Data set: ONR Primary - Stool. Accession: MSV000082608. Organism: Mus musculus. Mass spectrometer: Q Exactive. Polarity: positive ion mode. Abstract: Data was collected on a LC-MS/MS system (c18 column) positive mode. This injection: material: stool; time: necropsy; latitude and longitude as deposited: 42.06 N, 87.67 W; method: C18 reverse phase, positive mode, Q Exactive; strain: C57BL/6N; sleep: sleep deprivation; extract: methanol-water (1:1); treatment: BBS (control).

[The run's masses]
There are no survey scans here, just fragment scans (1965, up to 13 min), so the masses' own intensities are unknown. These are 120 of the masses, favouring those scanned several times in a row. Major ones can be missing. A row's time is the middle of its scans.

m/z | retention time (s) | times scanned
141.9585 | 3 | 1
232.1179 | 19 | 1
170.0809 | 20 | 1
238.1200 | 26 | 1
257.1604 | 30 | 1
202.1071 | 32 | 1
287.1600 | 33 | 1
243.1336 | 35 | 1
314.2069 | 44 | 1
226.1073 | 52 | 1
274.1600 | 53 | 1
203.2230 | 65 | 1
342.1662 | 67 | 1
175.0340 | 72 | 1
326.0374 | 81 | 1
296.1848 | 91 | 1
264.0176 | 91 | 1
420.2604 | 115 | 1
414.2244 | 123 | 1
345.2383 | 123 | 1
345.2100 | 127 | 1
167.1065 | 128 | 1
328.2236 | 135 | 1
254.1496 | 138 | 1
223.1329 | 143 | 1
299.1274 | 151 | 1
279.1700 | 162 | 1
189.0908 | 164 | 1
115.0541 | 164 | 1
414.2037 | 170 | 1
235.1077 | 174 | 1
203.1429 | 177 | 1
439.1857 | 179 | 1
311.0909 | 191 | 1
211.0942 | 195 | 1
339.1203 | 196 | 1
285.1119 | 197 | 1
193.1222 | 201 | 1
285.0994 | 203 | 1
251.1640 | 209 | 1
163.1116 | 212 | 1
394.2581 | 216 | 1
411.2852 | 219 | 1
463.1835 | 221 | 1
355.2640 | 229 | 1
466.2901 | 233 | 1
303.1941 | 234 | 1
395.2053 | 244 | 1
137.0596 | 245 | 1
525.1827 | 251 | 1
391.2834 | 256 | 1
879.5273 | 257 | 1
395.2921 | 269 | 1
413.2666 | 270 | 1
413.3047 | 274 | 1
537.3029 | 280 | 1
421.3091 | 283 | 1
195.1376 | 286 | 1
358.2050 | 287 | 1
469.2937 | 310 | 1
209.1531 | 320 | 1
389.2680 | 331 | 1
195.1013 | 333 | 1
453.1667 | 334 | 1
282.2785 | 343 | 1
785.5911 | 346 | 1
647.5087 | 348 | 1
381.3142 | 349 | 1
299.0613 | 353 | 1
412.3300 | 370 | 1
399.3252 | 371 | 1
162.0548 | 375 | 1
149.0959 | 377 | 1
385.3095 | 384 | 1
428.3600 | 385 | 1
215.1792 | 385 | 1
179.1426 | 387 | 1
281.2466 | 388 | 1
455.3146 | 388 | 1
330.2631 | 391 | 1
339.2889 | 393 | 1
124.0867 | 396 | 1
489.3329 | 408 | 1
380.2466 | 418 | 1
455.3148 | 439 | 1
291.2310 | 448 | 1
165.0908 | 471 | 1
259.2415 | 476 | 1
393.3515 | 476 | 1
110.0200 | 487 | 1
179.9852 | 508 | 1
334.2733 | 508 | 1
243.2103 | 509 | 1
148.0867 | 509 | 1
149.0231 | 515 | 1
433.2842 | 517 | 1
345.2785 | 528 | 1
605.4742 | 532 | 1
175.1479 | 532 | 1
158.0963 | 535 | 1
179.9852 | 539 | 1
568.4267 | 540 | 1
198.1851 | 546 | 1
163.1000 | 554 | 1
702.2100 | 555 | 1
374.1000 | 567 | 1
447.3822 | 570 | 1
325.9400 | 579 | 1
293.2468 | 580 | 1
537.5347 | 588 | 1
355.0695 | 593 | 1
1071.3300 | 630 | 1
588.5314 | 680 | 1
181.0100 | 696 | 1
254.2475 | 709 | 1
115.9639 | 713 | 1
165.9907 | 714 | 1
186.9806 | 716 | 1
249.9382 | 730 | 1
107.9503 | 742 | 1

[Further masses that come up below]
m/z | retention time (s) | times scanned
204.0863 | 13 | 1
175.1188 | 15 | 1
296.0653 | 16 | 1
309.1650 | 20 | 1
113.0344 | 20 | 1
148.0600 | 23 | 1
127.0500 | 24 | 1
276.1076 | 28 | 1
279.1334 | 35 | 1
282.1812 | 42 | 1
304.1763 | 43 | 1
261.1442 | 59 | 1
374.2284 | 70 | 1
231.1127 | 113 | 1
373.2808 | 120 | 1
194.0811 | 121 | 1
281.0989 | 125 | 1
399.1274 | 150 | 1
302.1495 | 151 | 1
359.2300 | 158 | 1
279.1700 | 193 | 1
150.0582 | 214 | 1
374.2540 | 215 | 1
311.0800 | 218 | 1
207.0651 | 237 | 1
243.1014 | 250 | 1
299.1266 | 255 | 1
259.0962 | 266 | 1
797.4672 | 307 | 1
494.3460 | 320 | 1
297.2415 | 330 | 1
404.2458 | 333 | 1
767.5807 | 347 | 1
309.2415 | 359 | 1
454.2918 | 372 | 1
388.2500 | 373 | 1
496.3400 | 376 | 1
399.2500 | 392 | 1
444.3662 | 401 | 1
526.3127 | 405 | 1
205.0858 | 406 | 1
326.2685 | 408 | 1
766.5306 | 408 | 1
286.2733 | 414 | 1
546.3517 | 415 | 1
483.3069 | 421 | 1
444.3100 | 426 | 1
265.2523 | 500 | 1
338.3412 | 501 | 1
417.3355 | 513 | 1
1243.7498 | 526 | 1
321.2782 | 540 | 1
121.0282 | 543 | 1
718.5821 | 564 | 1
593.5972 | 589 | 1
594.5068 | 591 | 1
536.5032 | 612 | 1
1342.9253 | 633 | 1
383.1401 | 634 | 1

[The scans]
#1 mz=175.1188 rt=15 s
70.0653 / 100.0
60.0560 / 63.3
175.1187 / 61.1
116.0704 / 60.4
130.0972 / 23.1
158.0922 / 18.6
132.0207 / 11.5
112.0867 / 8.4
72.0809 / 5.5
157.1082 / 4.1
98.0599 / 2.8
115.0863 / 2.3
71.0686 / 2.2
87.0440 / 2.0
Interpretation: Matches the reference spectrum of Arginine. Formula C6H14N4O2, ion [M+H]+, structure N=C(N)NCCCC(N)C(=O)O. Belongs to Organic acids and derivatives > Carboxylic acids and derivatives.
Peak assignments:
- m/z 70.0653 C4H8N+
- m/z 72.0809 C4H10N+
- m/z 98.0599 C5H8NO+ (CH7N3O lost)
- m/z 112.0867 C5H10N3+ (CH5NO2 lost)
- m/z 115.0863 C5H11N2O+ (CH4N2O lost)
- m/z 116.0704 C5H10NO2+ (*CCCC(N)C(=O)O)
- m/z 130.0972 C5H12N3O+ (CH3NO lost)
- m/z 157.1082 C6H13N4O+ (H2O lost)
- m/z 158.0922 C6H12N3O2+ (NH3 lost)
- m/z 175.1187 precursor

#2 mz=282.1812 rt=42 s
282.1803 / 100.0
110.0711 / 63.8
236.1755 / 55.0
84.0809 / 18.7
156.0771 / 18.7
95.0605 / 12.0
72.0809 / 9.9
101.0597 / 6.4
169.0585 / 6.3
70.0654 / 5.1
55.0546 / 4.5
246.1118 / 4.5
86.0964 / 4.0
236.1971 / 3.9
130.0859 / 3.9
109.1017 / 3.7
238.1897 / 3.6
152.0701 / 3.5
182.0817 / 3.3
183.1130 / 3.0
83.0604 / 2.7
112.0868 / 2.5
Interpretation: Likely 3-(1H-imidazol-5-yl)-2-(octanoylamino)propanoic acid, CCCCCCCC(=O)NC(Cc1cnc[nH]1)C(=O)O or a close isomer (C14H23N3O3, [M+H]+). (p = 0.78). Class: Carboxylic acids and derivatives.
Ranked candidates for C14H23N3O3 [M+H]+:
- 0.21 3-(1H-imidazol-5-yl)-2-(octanoylamino)propanoic acid, CCCCCCCC(=O)NC(Cc1cnc[nH]1)C(=O)O
- 0.79 none of these
Peak assignments:
- m/z 55.0546 C4H7+
- m/z 70.0654 C4H8N+
- m/z 72.0809 C4H10N+
- m/z 83.0604 C4H7N2+
- m/z 84.0809 C5H10N+
- m/z 86.0964 C5H12N+
- m/z 95.0605 C5H7N2+
- m/z 101.0597 C5H9O2+
- m/z 109.1017 C8H13+
- m/z 110.0711 C5H8N3+
- m/z 130.0859 C6H12NO2+
- m/z 152.0701 C8H10NO2+
- m/z 156.0771 C6H10N3O2+
- m/z 182.0817 C9H12NO3+
- m/z 183.1130 C9H15N2O2+ (C5H9NO lost)
- m/z 236.1755 C13H22N3O+ (CH2O2 lost)
- m/z 282.1803 precursor

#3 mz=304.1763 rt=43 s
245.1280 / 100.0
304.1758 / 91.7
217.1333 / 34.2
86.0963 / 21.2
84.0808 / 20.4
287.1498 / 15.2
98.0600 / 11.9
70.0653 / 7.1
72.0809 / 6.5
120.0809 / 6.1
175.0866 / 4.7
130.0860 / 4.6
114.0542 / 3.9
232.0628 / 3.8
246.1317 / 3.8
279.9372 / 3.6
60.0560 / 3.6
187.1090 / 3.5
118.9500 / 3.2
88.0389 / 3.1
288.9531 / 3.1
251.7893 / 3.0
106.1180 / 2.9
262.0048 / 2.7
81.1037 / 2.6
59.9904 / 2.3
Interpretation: Likely N=C(N)NCCCC1NC(=O)C(Cc2ccccc2)NC1=O or a close isomer (C15H21N5O2, [M+H]+). (p = 0.73). Class: Carboxylic acids and derivatives.
Peak assignments:
- m/z 70.0653 C4H8N+
- m/z 72.0809 C4H10N+
- m/z 84.0808 C5H10N+
- m/z 86.0963 C5H12N+
- m/z 98.0600 C5H8NO+
- m/z 120.0809 C8H10N+
- m/z 130.0860 C6H12NO2+
- m/z 175.0866 C10H11N2O+
- m/z 217.1333 C13H17N2O+ (C2H5N3O lost)
- m/z 245.1280 C14H17N2O2+ (CH5N3 lost)
- m/z 287.1498 C15H19N4O2+ (NH3 lost)
- m/z 304.1758 precursor

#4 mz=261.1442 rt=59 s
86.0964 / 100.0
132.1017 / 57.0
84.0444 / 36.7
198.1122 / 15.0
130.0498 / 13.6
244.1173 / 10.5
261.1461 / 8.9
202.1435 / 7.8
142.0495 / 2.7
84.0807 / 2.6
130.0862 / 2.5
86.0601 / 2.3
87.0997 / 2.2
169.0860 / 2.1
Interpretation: [M+H]+, C11H20N2O5, CC(C)CC(NC(=O)CCC(N)C(=O)O)C(=O)O, gamma-Glutamylleucine [level 2] Isomers are not excluded.
Peak assignments:
- m/z 84.0444 C4H6NO+
- m/z 86.0601 C4H8NO+
- m/z 86.0964 C5H12N+
- m/z 130.0498 C5H8NO3+
- m/z 132.1017 C6H14NO2+
- m/z 142.0495 C6H8NO3+
- m/z 169.0860 C9H13O3+ (C2H8N2O2 lost)
- m/z 198.1122 C10H16NO3+ (CH5NO2 lost)
- m/z 244.1173 C11H18NO5+ (NH3 lost)
- m/z 261.1461 precursor

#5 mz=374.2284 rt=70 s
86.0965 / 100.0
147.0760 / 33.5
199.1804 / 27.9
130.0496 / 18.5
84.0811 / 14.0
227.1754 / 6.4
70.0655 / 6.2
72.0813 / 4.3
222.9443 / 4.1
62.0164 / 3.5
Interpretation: [M+H]+ of C17H31N3O6; a weak lead is Ile-Ile-Glu, CCC(C)C(N)C(=O)NC(C(=O)NC(CCC(=O)O)C(=O)O)C(C)CC or something close to it. (p = 0.51).
Ranked candidates for C17H31N3O6 [M+H]+:
- 0.16 Ile-Ile-Glu, CCC(C)C(N)C(=O)NC(C(=O)NC(CCC(=O)O)C(=O)O)C(C)CC
- 0.10 Leu-Leu-Glu, CC(C)CC(N)C(=O)NC(CC(C)C)C(=O)NC(CCC(=O)O)C(=O)O
- 0.07 Ile-Leu-Glu, CCC(C)C(N)C(=O)NC(CC(C)C)C(=O)NC(CCC(=O)O)C(=O)O
- 0.05 Leu-Ile-Glu, CCC(C)C(NC(=O)C(N)CC(C)C)C(=O)NC(CCC(=O)O)C(=O)O
- 0.62 none of these
Peak assignments:
- m/z 70.0655 C4H8N+
- m/z 72.0813 C4H10N+
- m/z 84.0811 C5H10N+
- m/z 86.0965 C5H12N+
- m/z 130.0496 C5H8NO3+
- m/z 147.0760 C5H11N2O3+
- m/z 199.1804 C11H23N2O+
- m/z 227.1754 C12H23N2O2+

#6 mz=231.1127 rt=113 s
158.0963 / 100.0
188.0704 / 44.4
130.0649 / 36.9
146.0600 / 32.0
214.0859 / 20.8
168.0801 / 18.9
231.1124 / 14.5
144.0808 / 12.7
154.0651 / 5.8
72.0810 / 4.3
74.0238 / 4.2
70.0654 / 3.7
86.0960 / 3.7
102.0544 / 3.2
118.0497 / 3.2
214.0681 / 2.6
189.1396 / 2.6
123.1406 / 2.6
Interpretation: [M+H]+ of Tetrahydroharman-3-carboxylic acid (C13H14N2O2); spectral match. CC1NC(C(=O)O)Cc2c1[nH]c1ccccc21. Compound class: Harmala alkaloids.
Peak assignments:
- m/z 74.0238 C2H4NO2+
- m/z 102.0544 C4H8NO2+
- m/z 130.0649 C9H8N+ indolylmethyl (quinolinium)
- m/z 144.0808 C10H10N+ (C3H5NO2 lost)
- m/z 146.0600 C9H8NO+ (C4H7NO lost)
- m/z 154.0651 C11H8N+ (C2H7NO2 lost)
- m/z 158.0963 C11H12N+ (C2H3NO2 lost)
- m/z 168.0801 C12H10N+ (CH5NO2 lost)
- m/z 188.0704 C11H10NO2+ (C2H5N lost)
- m/z 214.0859 C13H12NO2+ (NH3 lost)
- m/z 231.1124 precursor

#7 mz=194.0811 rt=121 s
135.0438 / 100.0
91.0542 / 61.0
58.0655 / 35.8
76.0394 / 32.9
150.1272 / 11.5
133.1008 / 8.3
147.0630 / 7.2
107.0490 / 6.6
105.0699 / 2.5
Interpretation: [M+H]+ of C10H11NO3, probably Phenylacetylglycine, O=C(O)CNC(=O)Cc1ccccc1. (p = 0.88). Class: Carboxylic acids and derivatives.
Ranked candidates for C10H11NO3 [M+H]+:
- 0.88 Phenylacetylglycine, O=C(O)CNC(=O)Cc1ccccc1
- 0.12 none of these
Peak assignments:
- m/z 58.0655 C3H8N+
- m/z 76.0394 C2H6NO2+
- m/z 91.0542 C7H7+ benzyl/tropylium
- m/z 107.0490 C7H7O+ (C3H5NO2 lost)
- m/z 135.0438 C8H7O2+ (C2H5NO lost)

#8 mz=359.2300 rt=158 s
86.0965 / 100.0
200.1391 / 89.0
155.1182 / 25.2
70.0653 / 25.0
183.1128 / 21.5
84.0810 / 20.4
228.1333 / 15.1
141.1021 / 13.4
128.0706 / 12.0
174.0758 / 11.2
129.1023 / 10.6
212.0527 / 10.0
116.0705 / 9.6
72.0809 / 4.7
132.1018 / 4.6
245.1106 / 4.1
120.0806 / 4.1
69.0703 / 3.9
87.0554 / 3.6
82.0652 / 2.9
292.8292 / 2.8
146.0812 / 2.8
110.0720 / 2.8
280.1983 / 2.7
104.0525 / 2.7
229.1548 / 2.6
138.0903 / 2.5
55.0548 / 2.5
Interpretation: [M+H]+ of C16H30N4O5; a weak lead is Asn-Ile-Leu, CCC(C)C(NC(=O)C(N)CC(N)=O)C(=O)NC(CC(C)C)C(=O)O or something close to it. (p = 0.51). Class: Polypeptides.
Peak assignments:
- m/z 70.0653 C4H8N+
- m/z 72.0809 C4H10N+
- m/z 84.0810 C5H10N+
- m/z 86.0965 C5H12N+
- m/z 116.0705 C5H10NO2+
- m/z 120.0806 C8H10N+
- m/z 128.0706 C6H10NO2+
- m/z 129.1023 C6H13N2O+
- m/z 132.1018 C6H14NO2+
- m/z 141.1021 C7H13N2O+
- m/z 155.1182 C8H15N2O+
- m/z 174.0758 C7H12NO4+
- m/z 183.1128 C9H15N2O2+
- m/z 200.1391 C9H18N3O2+
- m/z 228.1333 C10H18N3O3+

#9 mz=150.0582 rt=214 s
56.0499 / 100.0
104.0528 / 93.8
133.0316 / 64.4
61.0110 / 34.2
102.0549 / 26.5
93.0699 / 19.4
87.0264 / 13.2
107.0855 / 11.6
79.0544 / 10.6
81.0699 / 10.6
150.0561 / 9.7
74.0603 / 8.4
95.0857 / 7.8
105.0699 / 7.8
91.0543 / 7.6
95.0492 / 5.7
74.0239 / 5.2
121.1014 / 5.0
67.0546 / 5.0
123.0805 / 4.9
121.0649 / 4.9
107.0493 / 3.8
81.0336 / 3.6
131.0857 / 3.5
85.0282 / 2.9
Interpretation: C5H11NO2S, [M+H]+: Methionine or an isomer (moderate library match). CSCCC(N)C(=O)O. Compound class: Organic acids and derivatives / Carboxylic acids and derivatives.
Peak assignments:
- m/z 56.0499 C3H6N+ (C2H6O2S lost)
- m/z 61.0110 C2H5S+ (C3H7NO2 lost)
- m/z 74.0239 C2H4NO2+ (C3H8S lost)
- m/z 74.0603 C3H8NO+ (C2H4OS lost)
- m/z 85.0282 C4H5O2+
- m/z 87.0264 C4H7S+ (CH5NO2 lost)
- m/z 102.0549 C4H8NO2+ (CH4S lost)
- m/z 104.0528 C4H10NS+ (CH2O2 lost)
- m/z 133.0316 C5H9O2S+ (NH3 lost)

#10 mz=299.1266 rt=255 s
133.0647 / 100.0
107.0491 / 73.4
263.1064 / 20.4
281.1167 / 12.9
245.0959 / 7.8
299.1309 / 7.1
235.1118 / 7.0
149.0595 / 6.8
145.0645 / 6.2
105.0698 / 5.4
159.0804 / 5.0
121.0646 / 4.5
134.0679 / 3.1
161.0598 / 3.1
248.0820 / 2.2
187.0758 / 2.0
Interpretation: [M+H]+, C18H18O4, O=C1OCC(Cc2cccc(O)c2)C1Cc1cccc(O)c1, Enterolactone [level 2] Regioisomers cannot be ruled out by MS2. Compound class: Lignans, neolignans and related compounds / Furanoid lignans.
Peak assignments:
- m/z 105.0698 C8H9+
- m/z 107.0491 C7H7O+ (*Cc1cccc(O)c1)
- m/z 121.0646 C8H9O+
- m/z 133.0647 C9H9O+
- m/z 145.0645 C10H9O+
- m/z 149.0595 C9H9O2+
- m/z 159.0804 C11H11O+
- m/z 161.0598 C10H9O2+
- m/z 187.0758 C12H11O2+
- m/z 235.1118 C17H15O+ (CH2O2 + H2O lost)
- m/z 245.0959 C18H13O+ (3 H2O lost)
- m/z 263.1064 C18H15O2+ (2 H2O lost)
- m/z 281.1167 C18H17O3+ (H2O lost)
- m/z 299.1309 precursor

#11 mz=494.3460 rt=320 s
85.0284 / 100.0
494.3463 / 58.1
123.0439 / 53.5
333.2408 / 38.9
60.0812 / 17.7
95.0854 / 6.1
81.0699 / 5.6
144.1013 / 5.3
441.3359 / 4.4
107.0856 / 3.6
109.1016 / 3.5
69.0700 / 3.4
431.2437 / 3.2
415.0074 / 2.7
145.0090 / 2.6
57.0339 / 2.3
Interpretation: Lipid: CAR 21:4;O2 (C28H47NO6, [M+H]+). The places of the oxygens and of any double bond are not determined.
Peak assignments:
- m/z 60.0812 C3H10N+
- m/z 81.0699 C6H9+
- m/z 85.0284 C4H5O2+
- m/z 95.0854 C7H11+
- m/z 123.0439 C7H7O2+
- m/z 144.1013 C7H14NO2+
- m/z 333.2408 C21H33O3+
- m/z 494.3463 precursor

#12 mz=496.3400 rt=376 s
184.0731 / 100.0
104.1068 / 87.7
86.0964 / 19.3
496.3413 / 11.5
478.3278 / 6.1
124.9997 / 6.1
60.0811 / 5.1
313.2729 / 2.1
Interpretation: LPC 16:0, C24H50NO7P, [M+H]+; lysophosphatidylcholine by its class-specific fragments.
Peak assignments:
- m/z 60.0811 C3H10N+
- m/z 86.0964 C5H12N+
- m/z 104.1068 C5H14NO+
- m/z 124.9997 C2H6O4P+
- m/z 184.0731 C5H15NO4P+
- m/z 478.3278 C24H49NO6P+ (H2O lost)
- m/z 496.3413 precursor

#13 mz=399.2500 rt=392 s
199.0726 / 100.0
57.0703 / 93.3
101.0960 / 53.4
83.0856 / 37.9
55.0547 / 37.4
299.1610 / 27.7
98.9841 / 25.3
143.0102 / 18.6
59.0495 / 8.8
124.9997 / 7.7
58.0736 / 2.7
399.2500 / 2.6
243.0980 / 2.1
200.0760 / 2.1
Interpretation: Best structure, with high confidence: Tri(butoxyethyl)phosphate, CCCCOCCOP(=O)(OCCOCCCC)OCCOCCCC (C18H39O7P, [M+H]+). (p = 0.97). Class: Organic phosphoric acids and derivatives.
Ranked candidates for C18H39O7P [M+H]+:
- 0.97 Tri(butoxyethyl)phosphate, CCCCOCCOP(=O)(OCCOCCCC)OCCOCCCC
- 0.03 none of these
Peak assignments:
- m/z 55.0547 C4H7+
- m/z 57.0703 C4H9+ (*CCCC)
- m/z 59.0495 C3H7O+
- m/z 83.0856 C6H11+
- m/z 98.9841 H4O4P+
- m/z 101.0960 C6H13O+ (*CCOCCCC)
- m/z 124.9997 C2H6O4P+
- m/z 143.0102 C2H8O5P+
- m/z 199.0726 C6H16O5P+
- m/z 299.1610 C12H28O6P+ (*OP(=O)(OCCOCCCC)OCCOCCCC)
- m/z 399.2500 precursor

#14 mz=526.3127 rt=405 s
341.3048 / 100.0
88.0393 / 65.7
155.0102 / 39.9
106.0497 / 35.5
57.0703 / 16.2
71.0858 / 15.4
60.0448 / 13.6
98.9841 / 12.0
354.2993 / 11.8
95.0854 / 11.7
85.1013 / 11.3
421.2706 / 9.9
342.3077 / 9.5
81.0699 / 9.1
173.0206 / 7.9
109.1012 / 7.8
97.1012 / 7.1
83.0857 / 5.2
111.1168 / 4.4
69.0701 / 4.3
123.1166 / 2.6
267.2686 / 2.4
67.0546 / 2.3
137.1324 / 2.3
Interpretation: A weak lead: LPS 18:0, C24H48NO9P, [M+H]+. (p = 0.70).
Peak assignments:
- m/z 57.0703 C4H9+
- m/z 60.0448 C2H6NO+
- m/z 69.0701 C5H9+
- m/z 71.0858 C5H11+
- m/z 81.0699 C6H9+
- m/z 83.0857 C6H11+
- m/z 85.1013 C6H13+
- m/z 88.0393 C3H6NO2+
- m/z 95.0854 C7H11+
- m/z 97.1012 C7H13+
- m/z 98.9841 H4O4P+
- m/z 106.0497 C3H8NO3+
- m/z 109.1012 C8H13+
- m/z 111.1168 C8H15+
- m/z 155.0102 C3H8O5P+
- m/z 173.0206 C3H10O6P+
- m/z 341.3048 C21H41O3+
- m/z 354.2993 C21H40NO3+
- m/z 421.2706 C21H42O6P+

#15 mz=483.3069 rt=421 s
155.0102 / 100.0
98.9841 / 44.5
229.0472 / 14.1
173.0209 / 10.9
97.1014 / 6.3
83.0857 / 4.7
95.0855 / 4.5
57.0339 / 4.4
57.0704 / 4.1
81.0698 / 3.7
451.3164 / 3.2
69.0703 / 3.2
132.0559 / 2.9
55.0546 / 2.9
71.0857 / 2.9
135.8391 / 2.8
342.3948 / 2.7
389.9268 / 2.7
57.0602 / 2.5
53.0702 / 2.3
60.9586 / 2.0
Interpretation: A weak lead: LPG O-17:1, C23H47O8P, [M+H]+. (p = 0.54).
Peak assignments:
- m/z 57.0339 C3H5O+
- m/z 57.0704 C4H9+
- m/z 83.0857 C6H11+
- m/z 95.0855 C7H11+
- m/z 97.1014 C7H13+
- m/z 98.9841 H4O4P+
- m/z 155.0102 C3H8O5P+
- m/z 173.0209 C3H10O6P+
- m/z 229.0472 C6H14O7P+

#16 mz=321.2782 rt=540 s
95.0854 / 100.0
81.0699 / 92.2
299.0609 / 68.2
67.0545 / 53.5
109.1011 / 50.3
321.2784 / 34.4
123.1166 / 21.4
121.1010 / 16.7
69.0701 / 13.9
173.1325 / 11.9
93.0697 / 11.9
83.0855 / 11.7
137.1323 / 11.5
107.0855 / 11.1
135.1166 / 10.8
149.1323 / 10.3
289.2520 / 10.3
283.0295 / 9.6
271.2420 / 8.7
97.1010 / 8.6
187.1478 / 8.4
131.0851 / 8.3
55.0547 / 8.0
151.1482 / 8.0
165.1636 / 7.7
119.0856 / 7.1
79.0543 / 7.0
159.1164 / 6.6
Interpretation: A weak lead: FA 20:2;O methyl ester, C21H38O3, [M+H-H2O]+. (p = 0.82).
Peak assignments:
- m/z 55.0547 C4H7+
- m/z 67.0545 C5H7+
- m/z 69.0701 C5H9+
- m/z 79.0543 C6H7+
- m/z 81.0699 C6H9+
- m/z 83.0855 C6H11+
- m/z 93.0697 C7H9+
- m/z 95.0854 C7H11+
- m/z 97.1010 C7H13+
- m/z 107.0855 C8H11+
- m/z 109.1011 C8H13+
- m/z 119.0856 C9H11+
- m/z 121.1010 C9H13+
- m/z 123.1166 C9H15+
- m/z 131.0851 C10H11+
- m/z 135.1166 C10H15+
- m/z 137.1323 C10H17+
- m/z 149.1323 C11H17+
- m/z 151.1482 C11H19+
- m/z 159.1164 C12H15+
- m/z 165.1636 C12H21+
- m/z 173.1325 C13H17+
- m/z 271.2420 C20H31+
- m/z 289.2520 C20H33O+ (CH4O lost)
- m/z 321.2784 precursor

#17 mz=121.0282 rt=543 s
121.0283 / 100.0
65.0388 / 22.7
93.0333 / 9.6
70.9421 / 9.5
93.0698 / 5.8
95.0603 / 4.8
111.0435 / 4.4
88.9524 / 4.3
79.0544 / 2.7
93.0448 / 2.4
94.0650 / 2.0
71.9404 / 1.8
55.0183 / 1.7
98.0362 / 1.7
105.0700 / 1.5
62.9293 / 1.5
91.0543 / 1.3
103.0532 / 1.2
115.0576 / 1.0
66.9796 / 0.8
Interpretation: [M+H-H2O]+ of C7H6O3, probably Salicylic acid, O=C(O)c1ccccc1O.

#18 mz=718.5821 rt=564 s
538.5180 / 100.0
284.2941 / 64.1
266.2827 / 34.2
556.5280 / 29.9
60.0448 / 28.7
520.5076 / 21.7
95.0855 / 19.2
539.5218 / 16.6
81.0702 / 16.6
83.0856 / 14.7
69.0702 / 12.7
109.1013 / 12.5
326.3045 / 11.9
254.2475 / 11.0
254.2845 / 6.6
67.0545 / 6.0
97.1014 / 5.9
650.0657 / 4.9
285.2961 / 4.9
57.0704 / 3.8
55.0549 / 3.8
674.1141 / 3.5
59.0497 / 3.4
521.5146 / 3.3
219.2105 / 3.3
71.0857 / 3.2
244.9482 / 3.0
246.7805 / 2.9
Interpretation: A weak lead: HexCer 34:0;O3, C40H79NO9, [M+H]+. (p = 0.58).
Peak assignments:
- m/z 60.0448 C2H6NO+
- m/z 67.0545 C5H7+
- m/z 69.0702 C5H9+
- m/z 81.0702 C6H9+
- m/z 83.0856 C6H11+
- m/z 95.0855 C7H11+
- m/z 97.1014 C7H13+
- m/z 109.1013 C8H13+
- m/z 254.2475 C16H32NO+
- m/z 254.2845 C17H36N+
- m/z 266.2827 C18H36N+
- m/z 284.2941 C18H38NO+
- m/z 326.3045 C20H40NO2+
- m/z 520.5076 C34H66NO2+
- m/z 538.5180 C34H68NO3+
- m/z 556.5280 C34H70NO4+

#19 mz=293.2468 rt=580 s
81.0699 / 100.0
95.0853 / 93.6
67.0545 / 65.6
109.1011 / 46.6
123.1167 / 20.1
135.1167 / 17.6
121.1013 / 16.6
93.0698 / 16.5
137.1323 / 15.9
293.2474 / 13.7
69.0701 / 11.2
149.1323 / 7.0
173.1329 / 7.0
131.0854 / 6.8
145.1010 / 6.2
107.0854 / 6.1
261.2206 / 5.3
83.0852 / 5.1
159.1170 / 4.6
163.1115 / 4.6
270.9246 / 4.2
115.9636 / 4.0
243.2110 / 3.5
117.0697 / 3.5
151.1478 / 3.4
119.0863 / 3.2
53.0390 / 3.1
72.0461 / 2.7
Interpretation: A weak lead: FA 18:3 methyl ester, C19H32O2, [M+H]+. (p = 0.83).
Peak assignments:
- m/z 67.0545 C5H7+
- m/z 69.0701 C5H9+
- m/z 81.0699 C6H9+
- m/z 83.0852 C6H11+
- m/z 93.0698 C7H9+
- m/z 95.0853 C7H11+
- m/z 107.0854 C8H11+
- m/z 109.1011 C8H13+
- m/z 121.1013 C9H13+
- m/z 123.1167 C9H15+
- m/z 131.0854 C10H11+
- m/z 135.1167 C10H15+
- m/z 137.1323 C10H17+
- m/z 145.1010 C11H13+
- m/z 149.1323 C11H17+
- m/z 159.1170 C12H15+
- m/z 163.1115 C11H15O+
- m/z 261.2206 C18H29O+ (CH4O lost)
- m/z 293.2474 precursor

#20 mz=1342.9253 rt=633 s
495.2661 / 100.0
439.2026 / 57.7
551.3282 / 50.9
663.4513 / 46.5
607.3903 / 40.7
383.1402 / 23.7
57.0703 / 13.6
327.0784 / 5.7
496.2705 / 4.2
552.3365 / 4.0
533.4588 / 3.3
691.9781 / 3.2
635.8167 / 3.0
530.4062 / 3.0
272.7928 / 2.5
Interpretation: [2M+NH4]+ of C42H63O4P, probably Tris(2,4-di-tert-butylphenyl)phosphate, CC(C)(C)c1ccc(OP(=O)(Oc2ccc(C(C)(C)C)cc2C(C)(C)C)Oc2ccc(C(C)(C)C)cc2C(C)(C)C)c(C(C)(C)C)c1. (p = 0.77). Class: Organic phosphoric acids and derivatives. This ion alone may not settle the call.
Peak assignments:
- m/z 57.0703 C4H9+ (*C(C)(C)C)
- m/z 327.0784 C18H16O4P+
- m/z 383.1402 C22H24O4P+
- m/z 439.2026 C26H32O4P+

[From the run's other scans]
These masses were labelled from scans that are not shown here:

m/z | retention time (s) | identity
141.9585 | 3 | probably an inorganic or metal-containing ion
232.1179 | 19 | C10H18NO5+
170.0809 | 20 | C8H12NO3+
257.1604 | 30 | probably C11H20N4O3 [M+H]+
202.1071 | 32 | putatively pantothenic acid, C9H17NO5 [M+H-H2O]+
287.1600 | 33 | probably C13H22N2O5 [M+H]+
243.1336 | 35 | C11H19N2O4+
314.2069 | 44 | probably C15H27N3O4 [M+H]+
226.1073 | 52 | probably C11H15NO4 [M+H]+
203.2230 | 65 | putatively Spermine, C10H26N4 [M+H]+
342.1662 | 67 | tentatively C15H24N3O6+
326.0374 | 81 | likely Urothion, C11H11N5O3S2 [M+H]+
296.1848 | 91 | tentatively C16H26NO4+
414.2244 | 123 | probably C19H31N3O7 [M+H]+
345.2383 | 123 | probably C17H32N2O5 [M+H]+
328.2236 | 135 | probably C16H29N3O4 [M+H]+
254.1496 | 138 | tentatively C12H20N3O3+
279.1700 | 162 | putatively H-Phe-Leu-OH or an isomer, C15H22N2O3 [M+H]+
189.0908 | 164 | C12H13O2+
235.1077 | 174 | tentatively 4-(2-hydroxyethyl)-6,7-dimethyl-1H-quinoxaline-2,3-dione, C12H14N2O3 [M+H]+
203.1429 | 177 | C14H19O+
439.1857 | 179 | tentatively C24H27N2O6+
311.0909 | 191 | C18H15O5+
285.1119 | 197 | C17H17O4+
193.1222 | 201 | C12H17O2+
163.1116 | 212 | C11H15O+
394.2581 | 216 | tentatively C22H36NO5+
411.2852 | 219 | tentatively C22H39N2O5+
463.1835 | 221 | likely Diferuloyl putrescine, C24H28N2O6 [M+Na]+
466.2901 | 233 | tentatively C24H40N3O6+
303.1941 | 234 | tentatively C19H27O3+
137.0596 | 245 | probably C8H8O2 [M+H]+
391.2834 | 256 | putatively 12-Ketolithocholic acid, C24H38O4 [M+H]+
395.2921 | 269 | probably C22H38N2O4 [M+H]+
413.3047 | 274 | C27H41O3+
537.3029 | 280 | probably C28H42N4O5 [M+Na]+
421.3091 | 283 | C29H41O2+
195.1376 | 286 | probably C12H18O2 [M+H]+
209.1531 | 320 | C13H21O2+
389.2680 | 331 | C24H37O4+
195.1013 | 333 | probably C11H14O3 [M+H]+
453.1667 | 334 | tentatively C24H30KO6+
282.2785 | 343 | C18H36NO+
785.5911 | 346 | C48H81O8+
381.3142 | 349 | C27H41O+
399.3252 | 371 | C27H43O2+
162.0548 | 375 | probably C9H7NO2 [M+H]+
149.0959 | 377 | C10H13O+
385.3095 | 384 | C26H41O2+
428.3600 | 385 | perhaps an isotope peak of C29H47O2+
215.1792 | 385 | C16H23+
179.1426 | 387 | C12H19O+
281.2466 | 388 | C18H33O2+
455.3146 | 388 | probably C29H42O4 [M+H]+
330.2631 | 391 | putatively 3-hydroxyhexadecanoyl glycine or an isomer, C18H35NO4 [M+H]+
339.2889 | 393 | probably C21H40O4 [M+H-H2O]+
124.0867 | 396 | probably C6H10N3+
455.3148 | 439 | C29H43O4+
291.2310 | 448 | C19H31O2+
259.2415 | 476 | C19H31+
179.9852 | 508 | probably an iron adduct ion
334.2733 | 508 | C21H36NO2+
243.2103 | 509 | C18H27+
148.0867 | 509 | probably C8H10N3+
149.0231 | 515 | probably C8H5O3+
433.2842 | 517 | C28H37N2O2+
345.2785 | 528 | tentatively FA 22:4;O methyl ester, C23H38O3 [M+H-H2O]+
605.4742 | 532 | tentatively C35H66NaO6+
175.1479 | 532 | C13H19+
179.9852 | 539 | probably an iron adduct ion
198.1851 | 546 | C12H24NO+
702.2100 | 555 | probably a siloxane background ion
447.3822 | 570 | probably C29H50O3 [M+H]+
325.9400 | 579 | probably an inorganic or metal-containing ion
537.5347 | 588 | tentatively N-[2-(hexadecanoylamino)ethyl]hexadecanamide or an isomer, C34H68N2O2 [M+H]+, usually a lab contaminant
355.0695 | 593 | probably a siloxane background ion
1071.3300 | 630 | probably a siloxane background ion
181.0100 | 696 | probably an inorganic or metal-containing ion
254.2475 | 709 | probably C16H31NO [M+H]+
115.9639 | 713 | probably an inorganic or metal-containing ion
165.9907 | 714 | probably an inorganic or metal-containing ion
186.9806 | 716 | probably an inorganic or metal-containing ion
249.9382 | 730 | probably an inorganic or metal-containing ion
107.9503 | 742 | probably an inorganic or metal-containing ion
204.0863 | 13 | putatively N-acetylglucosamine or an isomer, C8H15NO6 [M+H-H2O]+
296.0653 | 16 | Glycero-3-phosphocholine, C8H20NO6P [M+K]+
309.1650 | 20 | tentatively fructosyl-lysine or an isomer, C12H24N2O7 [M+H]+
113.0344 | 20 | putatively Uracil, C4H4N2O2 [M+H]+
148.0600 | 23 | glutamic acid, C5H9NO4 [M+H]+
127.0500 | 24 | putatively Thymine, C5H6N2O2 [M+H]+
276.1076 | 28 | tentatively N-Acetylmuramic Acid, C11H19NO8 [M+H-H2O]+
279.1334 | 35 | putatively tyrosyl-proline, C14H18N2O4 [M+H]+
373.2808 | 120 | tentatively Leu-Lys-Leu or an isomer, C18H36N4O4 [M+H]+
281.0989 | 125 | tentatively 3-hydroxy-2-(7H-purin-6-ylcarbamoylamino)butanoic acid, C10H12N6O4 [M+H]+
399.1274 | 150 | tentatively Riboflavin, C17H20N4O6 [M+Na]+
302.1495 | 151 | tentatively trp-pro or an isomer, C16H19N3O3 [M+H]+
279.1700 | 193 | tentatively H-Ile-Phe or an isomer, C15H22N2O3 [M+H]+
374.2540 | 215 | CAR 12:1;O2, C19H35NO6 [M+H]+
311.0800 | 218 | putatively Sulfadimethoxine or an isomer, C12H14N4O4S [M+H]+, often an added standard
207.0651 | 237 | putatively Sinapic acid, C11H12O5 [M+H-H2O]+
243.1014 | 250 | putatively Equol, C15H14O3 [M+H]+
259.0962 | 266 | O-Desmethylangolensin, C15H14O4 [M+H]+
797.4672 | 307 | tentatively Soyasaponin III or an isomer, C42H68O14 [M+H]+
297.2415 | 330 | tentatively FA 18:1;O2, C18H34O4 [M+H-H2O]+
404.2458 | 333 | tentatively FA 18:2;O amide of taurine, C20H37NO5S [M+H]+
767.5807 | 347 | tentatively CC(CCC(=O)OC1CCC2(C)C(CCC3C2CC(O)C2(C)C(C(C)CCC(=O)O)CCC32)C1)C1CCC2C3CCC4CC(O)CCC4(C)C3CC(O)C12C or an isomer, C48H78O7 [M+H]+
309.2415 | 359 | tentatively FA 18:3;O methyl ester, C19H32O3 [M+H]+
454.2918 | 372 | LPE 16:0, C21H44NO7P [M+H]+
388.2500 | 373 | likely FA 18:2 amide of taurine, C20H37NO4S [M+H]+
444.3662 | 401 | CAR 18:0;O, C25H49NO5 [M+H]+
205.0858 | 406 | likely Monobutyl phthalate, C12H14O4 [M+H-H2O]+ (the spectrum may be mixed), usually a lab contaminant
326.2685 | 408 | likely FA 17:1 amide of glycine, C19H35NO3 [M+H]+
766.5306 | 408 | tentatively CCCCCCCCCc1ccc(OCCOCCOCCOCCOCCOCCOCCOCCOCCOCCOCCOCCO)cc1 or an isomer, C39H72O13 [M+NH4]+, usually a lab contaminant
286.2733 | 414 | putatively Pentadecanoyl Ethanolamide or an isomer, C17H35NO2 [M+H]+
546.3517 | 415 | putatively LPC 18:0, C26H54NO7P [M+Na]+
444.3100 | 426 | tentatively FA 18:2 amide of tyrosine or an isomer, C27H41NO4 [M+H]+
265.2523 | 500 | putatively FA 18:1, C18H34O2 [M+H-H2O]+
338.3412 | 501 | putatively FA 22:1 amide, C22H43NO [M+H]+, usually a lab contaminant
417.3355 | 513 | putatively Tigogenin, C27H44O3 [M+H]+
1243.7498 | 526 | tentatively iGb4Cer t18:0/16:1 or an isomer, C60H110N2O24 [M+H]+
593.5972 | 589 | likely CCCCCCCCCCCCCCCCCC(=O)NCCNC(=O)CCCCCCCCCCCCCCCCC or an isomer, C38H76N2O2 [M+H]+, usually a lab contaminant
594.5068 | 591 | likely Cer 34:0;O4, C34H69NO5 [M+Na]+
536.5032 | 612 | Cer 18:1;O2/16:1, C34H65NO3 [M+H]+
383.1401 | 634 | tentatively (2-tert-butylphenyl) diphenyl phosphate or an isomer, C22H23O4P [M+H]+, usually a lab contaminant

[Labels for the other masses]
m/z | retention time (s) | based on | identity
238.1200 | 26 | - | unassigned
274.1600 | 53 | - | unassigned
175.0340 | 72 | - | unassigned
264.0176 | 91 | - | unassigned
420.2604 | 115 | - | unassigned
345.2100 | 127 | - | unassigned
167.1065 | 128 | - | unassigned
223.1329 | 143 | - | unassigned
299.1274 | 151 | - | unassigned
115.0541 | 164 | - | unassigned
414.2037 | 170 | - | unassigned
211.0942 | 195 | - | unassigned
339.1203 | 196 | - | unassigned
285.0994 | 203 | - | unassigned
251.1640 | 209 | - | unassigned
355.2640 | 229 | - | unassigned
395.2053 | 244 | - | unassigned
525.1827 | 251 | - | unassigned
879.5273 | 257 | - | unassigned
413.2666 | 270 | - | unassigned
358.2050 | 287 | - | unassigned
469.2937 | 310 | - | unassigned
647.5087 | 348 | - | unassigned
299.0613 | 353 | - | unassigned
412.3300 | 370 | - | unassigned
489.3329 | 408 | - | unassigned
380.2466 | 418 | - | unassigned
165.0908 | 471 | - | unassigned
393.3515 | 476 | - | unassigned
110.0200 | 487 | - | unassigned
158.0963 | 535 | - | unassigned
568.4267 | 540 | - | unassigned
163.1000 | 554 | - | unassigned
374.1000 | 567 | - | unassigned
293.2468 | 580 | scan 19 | tentatively FA 18:3 methyl ester, C19H32O2 [M+H]+
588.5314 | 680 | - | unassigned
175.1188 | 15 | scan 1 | putatively Arginine, C6H14N4O2 [M+H]+
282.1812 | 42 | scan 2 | likely 3-(1H-imidazol-5-yl)-2-(octanoylamino)propanoic acid or an isomer, C14H23N3O3 [M+H]+
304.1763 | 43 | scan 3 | likely N=C(N)NCCCC1NC(=O)C(Cc2ccccc2)NC1=O or an isomer, C15H21N5O2 [M+H]+
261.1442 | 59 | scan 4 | putatively gamma-Glutamylleucine or an isomer, C11H20N2O5 [M+H]+
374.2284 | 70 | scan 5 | tentatively Ile-Ile-Glu or an isomer, C17H31N3O6 [M+H]+
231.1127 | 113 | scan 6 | putatively Tetrahydroharman-3-carboxylic acid, C13H14N2O2 [M+H]+
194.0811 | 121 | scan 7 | likely Phenylacetylglycine, C10H11NO3 [M+H]+
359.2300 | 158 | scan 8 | tentatively Asn-Ile-Leu or an isomer, C16H30N4O5 [M+H]+
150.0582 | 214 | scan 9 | tentatively Methionine or an isomer, C5H11NO2S [M+H]+
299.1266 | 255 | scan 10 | putatively Enterolactone, C18H18O4 [M+H]+
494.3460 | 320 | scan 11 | CAR 21:4;O2, C28H47NO6 [M+H]+
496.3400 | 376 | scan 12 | LPC 16:0, C24H50NO7P [M+H]+
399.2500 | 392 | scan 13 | Tri(butoxyethyl)phosphate, C18H39O7P [M+H]+, usually a lab contaminant
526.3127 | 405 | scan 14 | tentatively LPS 18:0, C24H48NO9P [M+H]+
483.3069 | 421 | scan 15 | tentatively LPG O-17:1, C23H47O8P [M+H]+
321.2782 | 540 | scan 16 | tentatively FA 20:2;O methyl ester, C21H38O3 [M+H-H2O]+
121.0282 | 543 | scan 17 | likely Salicylic acid, C7H6O3 [M+H-H2O]+
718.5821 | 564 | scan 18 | tentatively HexCer 34:0;O3, C40H79NO9 [M+H]+
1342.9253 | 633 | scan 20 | likely Tris(2,4-di-tert-butylphenyl)phosphate, C42H63O4P [2M+NH4]+, usually a lab contaminant

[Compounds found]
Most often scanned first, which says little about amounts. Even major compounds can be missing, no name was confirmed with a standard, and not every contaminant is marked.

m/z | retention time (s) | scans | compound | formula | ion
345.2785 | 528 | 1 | tentatively FA 22:4;O methyl ester | C23H38O3 | [M+H-H2O]+
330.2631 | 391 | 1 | putatively 3-hydroxyhexadecanoyl glycine or an isomer | C18H35NO4 | [M+H]+
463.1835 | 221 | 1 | likely Diferuloyl putrescine | C24H28N2O6 | [M+Na]+
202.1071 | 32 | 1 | putatively pantothenic acid | C9H17NO5 | [M+H-H2O]+
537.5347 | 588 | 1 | tentatively N-[2-(hexadecanoylamino)ethyl]hexadecanamide or an isomer, usually a lab contaminant | C34H68N2O2 | [M+H]+
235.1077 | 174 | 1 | tentatively 4-(2-hydroxyethyl)-6,7-dimethyl-1H-quinoxaline-2,3-dione | C12H14N2O3 | [M+H]+
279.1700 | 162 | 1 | putatively H-Phe-Leu-OH or an isomer | C15H22N2O3 | [M+H]+
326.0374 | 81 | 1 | likely Urothion | C11H11N5O3S2 | [M+H]+
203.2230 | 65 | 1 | putatively Spermine | C10H26N4 | [M+H]+
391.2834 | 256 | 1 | putatively 12-Ketolithocholic acid | C24H38O4 | [M+H]+
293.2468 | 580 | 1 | tentatively FA 18:3 methyl ester | C19H32O2 | [M+H]+
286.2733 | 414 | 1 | putatively Pentadecanoyl Ethanolamide or an isomer | C17H35NO2 | [M+H]+
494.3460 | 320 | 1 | CAR 21:4;O2 | C28H47NO6 | [M+H]+
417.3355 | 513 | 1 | putatively Tigogenin | C27H44O3 | [M+H]+
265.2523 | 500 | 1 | putatively FA 18:1 | C18H34O2 | [M+H-H2O]+
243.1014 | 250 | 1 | putatively Equol | C15H14O3 | [M+H]+
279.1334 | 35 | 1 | putatively tyrosyl-proline | C14H18N2O4 | [M+H]+
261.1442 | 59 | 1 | putatively gamma-Glutamylleucine or an isomer | C11H20N2O5 | [M+H]+
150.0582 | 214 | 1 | tentatively Methionine or an isomer | C5H11NO2S | [M+H]+
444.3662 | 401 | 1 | CAR 18:0;O | C25H49NO5 | [M+H]+
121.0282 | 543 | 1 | likely Salicylic acid | C7H6O3 | [M+H-H2O]+
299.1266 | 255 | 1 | putatively Enterolactone | C18H18O4 | [M+H]+
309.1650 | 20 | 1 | tentatively fructosyl-lysine or an isomer | C12H24N2O7 | [M+H]+
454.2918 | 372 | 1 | LPE 16:0 | C21H44NO7P | [M+H]+
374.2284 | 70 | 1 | tentatively Ile-Ile-Glu or an isomer | C17H31N3O6 | [M+H]+
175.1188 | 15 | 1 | putatively Arginine | C6H14N4O2 | [M+H]+
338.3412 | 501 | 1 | putatively FA 22:1 amide, usually a lab contaminant | C22H43NO | [M+H]+
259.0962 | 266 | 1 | O-Desmethylangolensin | C15H14O4 | [M+H]+
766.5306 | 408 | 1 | tentatively CCCCCCCCCc1ccc(OCCOCCOCCOCCOCCOCCOCCOCCOCCOCCOCCOCCO)cc1 or an isomer, usually a lab contaminant | C39H72O13 | [M+NH4]+
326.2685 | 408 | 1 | likely FA 17:1 amide of glycine | C19H35NO3 | [M+H]+
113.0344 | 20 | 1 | putatively Uracil | C4H4N2O2 | [M+H]+
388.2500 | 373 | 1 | likely FA 18:2 amide of taurine | C20H37NO4S | [M+H]+
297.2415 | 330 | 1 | tentatively FA 18:1;O2 | C18H34O4 | [M+H-H2O]+
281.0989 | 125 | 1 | tentatively 3-hydroxy-2-(7H-purin-6-ylcarbamoylamino)butanoic acid | C10H12N6O4 | [M+H]+
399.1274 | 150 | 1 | tentatively Riboflavin | C17H20N4O6 | [M+Na]+
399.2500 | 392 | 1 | Tri(butoxyethyl)phosphate, usually a lab contaminant | C18H39O7P | [M+H]+
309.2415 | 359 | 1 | tentatively FA 18:3;O methyl ester | C19H32O3 | [M+H]+
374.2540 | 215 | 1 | CAR 12:1;O2 | C19H35NO6 | [M+H]+
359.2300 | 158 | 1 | tentatively Asn-Ile-Leu or an isomer | C16H30N4O5 | [M+H]+
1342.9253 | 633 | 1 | likely Tris(2,4-di-tert-butylphenyl)phosphate, usually a lab contaminant | C42H63O4P | [2M+NH4]+
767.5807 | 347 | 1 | tentatively CC(CCC(=O)OC1CCC2(C)C(CCC3C2CC(O)C2(C)C(C(C)CCC(=O)O)CCC32)C1)C1CCC2C3CCC4CC(O)CCC4(C)C3CC(O)C12C or an isomer | C48H78O7 | [M+H]+
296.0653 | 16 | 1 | Glycero-3-phosphocholine | C8H20NO6P | [M+K]+
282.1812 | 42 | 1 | likely 3-(1H-imidazol-5-yl)-2-(octanoylamino)propanoic acid or an isomer | C14H23N3O3 | [M+H]+
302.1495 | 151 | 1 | tentatively trp-pro or an isomer | C16H19N3O3 | [M+H]+
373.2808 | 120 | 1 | tentatively Leu-Lys-Leu or an isomer | C18H36N4O4 | [M+H]+
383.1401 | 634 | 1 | tentatively (2-tert-butylphenyl) diphenyl phosphate or an isomer, usually a lab contaminant | C22H23O4P | [M+H]+
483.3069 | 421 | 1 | tentatively LPG O-17:1 | C23H47O8P | [M+H]+
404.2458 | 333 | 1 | tentatively FA 18:2;O amide of taurine | C20H37NO5S | [M+H]+
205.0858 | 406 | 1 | likely Monobutyl phthalate (the spectrum may be mixed), usually a lab contaminant | C12H14O4 | [M+H-H2O]+
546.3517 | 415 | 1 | putatively LPC 18:0 | C26H54NO7P | [M+Na]+
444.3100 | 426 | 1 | tentatively FA 18:2 amide of tyrosine or an isomer | C27H41NO4 | [M+H]+
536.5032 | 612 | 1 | Cer 18:1;O2/16:1 | C34H65NO3 | [M+H]+
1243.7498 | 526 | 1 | tentatively iGb4Cer t18:0/16:1 or an isomer | C60H110N2O24 | [M+H]+
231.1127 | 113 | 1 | putatively Tetrahydroharman-3-carboxylic acid | C13H14N2O2 | [M+H]+
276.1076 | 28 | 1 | tentatively N-Acetylmuramic Acid | C11H19NO8 | [M+H-H2O]+
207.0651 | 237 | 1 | putatively Sinapic acid | C11H12O5 | [M+H-H2O]+
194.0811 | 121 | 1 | likely Phenylacetylglycine | C10H11NO3 | [M+H]+
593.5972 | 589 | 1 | likely CCCCCCCCCCCCCCCCCC(=O)NCCNC(=O)CCCCCCCCCCCCCCCCC or an isomer, usually a lab contaminant | C38H76N2O2 | [M+H]+
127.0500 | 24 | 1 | putatively Thymine | C5H6N2O2 | [M+H]+
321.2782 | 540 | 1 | tentatively FA 20:2;O methyl ester | C21H38O3 | [M+H-H2O]+
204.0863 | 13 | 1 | putatively N-acetylglucosamine or an isomer | C8H15NO6 | [M+H-H2O]+
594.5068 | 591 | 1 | likely Cer 34:0;O4 | C34H69NO5 | [M+Na]+
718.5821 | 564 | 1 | tentatively HexCer 34:0;O3 | C40H79NO9 | [M+H]+
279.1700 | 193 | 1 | tentatively H-Ile-Phe or an isomer | C15H22N2O3 | [M+H]+
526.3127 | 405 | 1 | tentatively LPS 18:0 | C24H48NO9P | [M+H]+
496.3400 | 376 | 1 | LPC 16:0 | C24H50NO7P | [M+H]+
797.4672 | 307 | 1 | tentatively Soyasaponin III or an isomer | C42H68O14 | [M+H]+
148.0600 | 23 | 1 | glutamic acid | C5H9NO4 | [M+H]+
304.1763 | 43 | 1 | likely N=C(N)NCCCC1NC(=O)C(Cc2ccccc2)NC1=O or an isomer | C15H21N5O2 | [M+H]+
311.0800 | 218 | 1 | putatively Sulfadimethoxine or an isomer, often an added standard | C12H14N4O4S | [M+H]+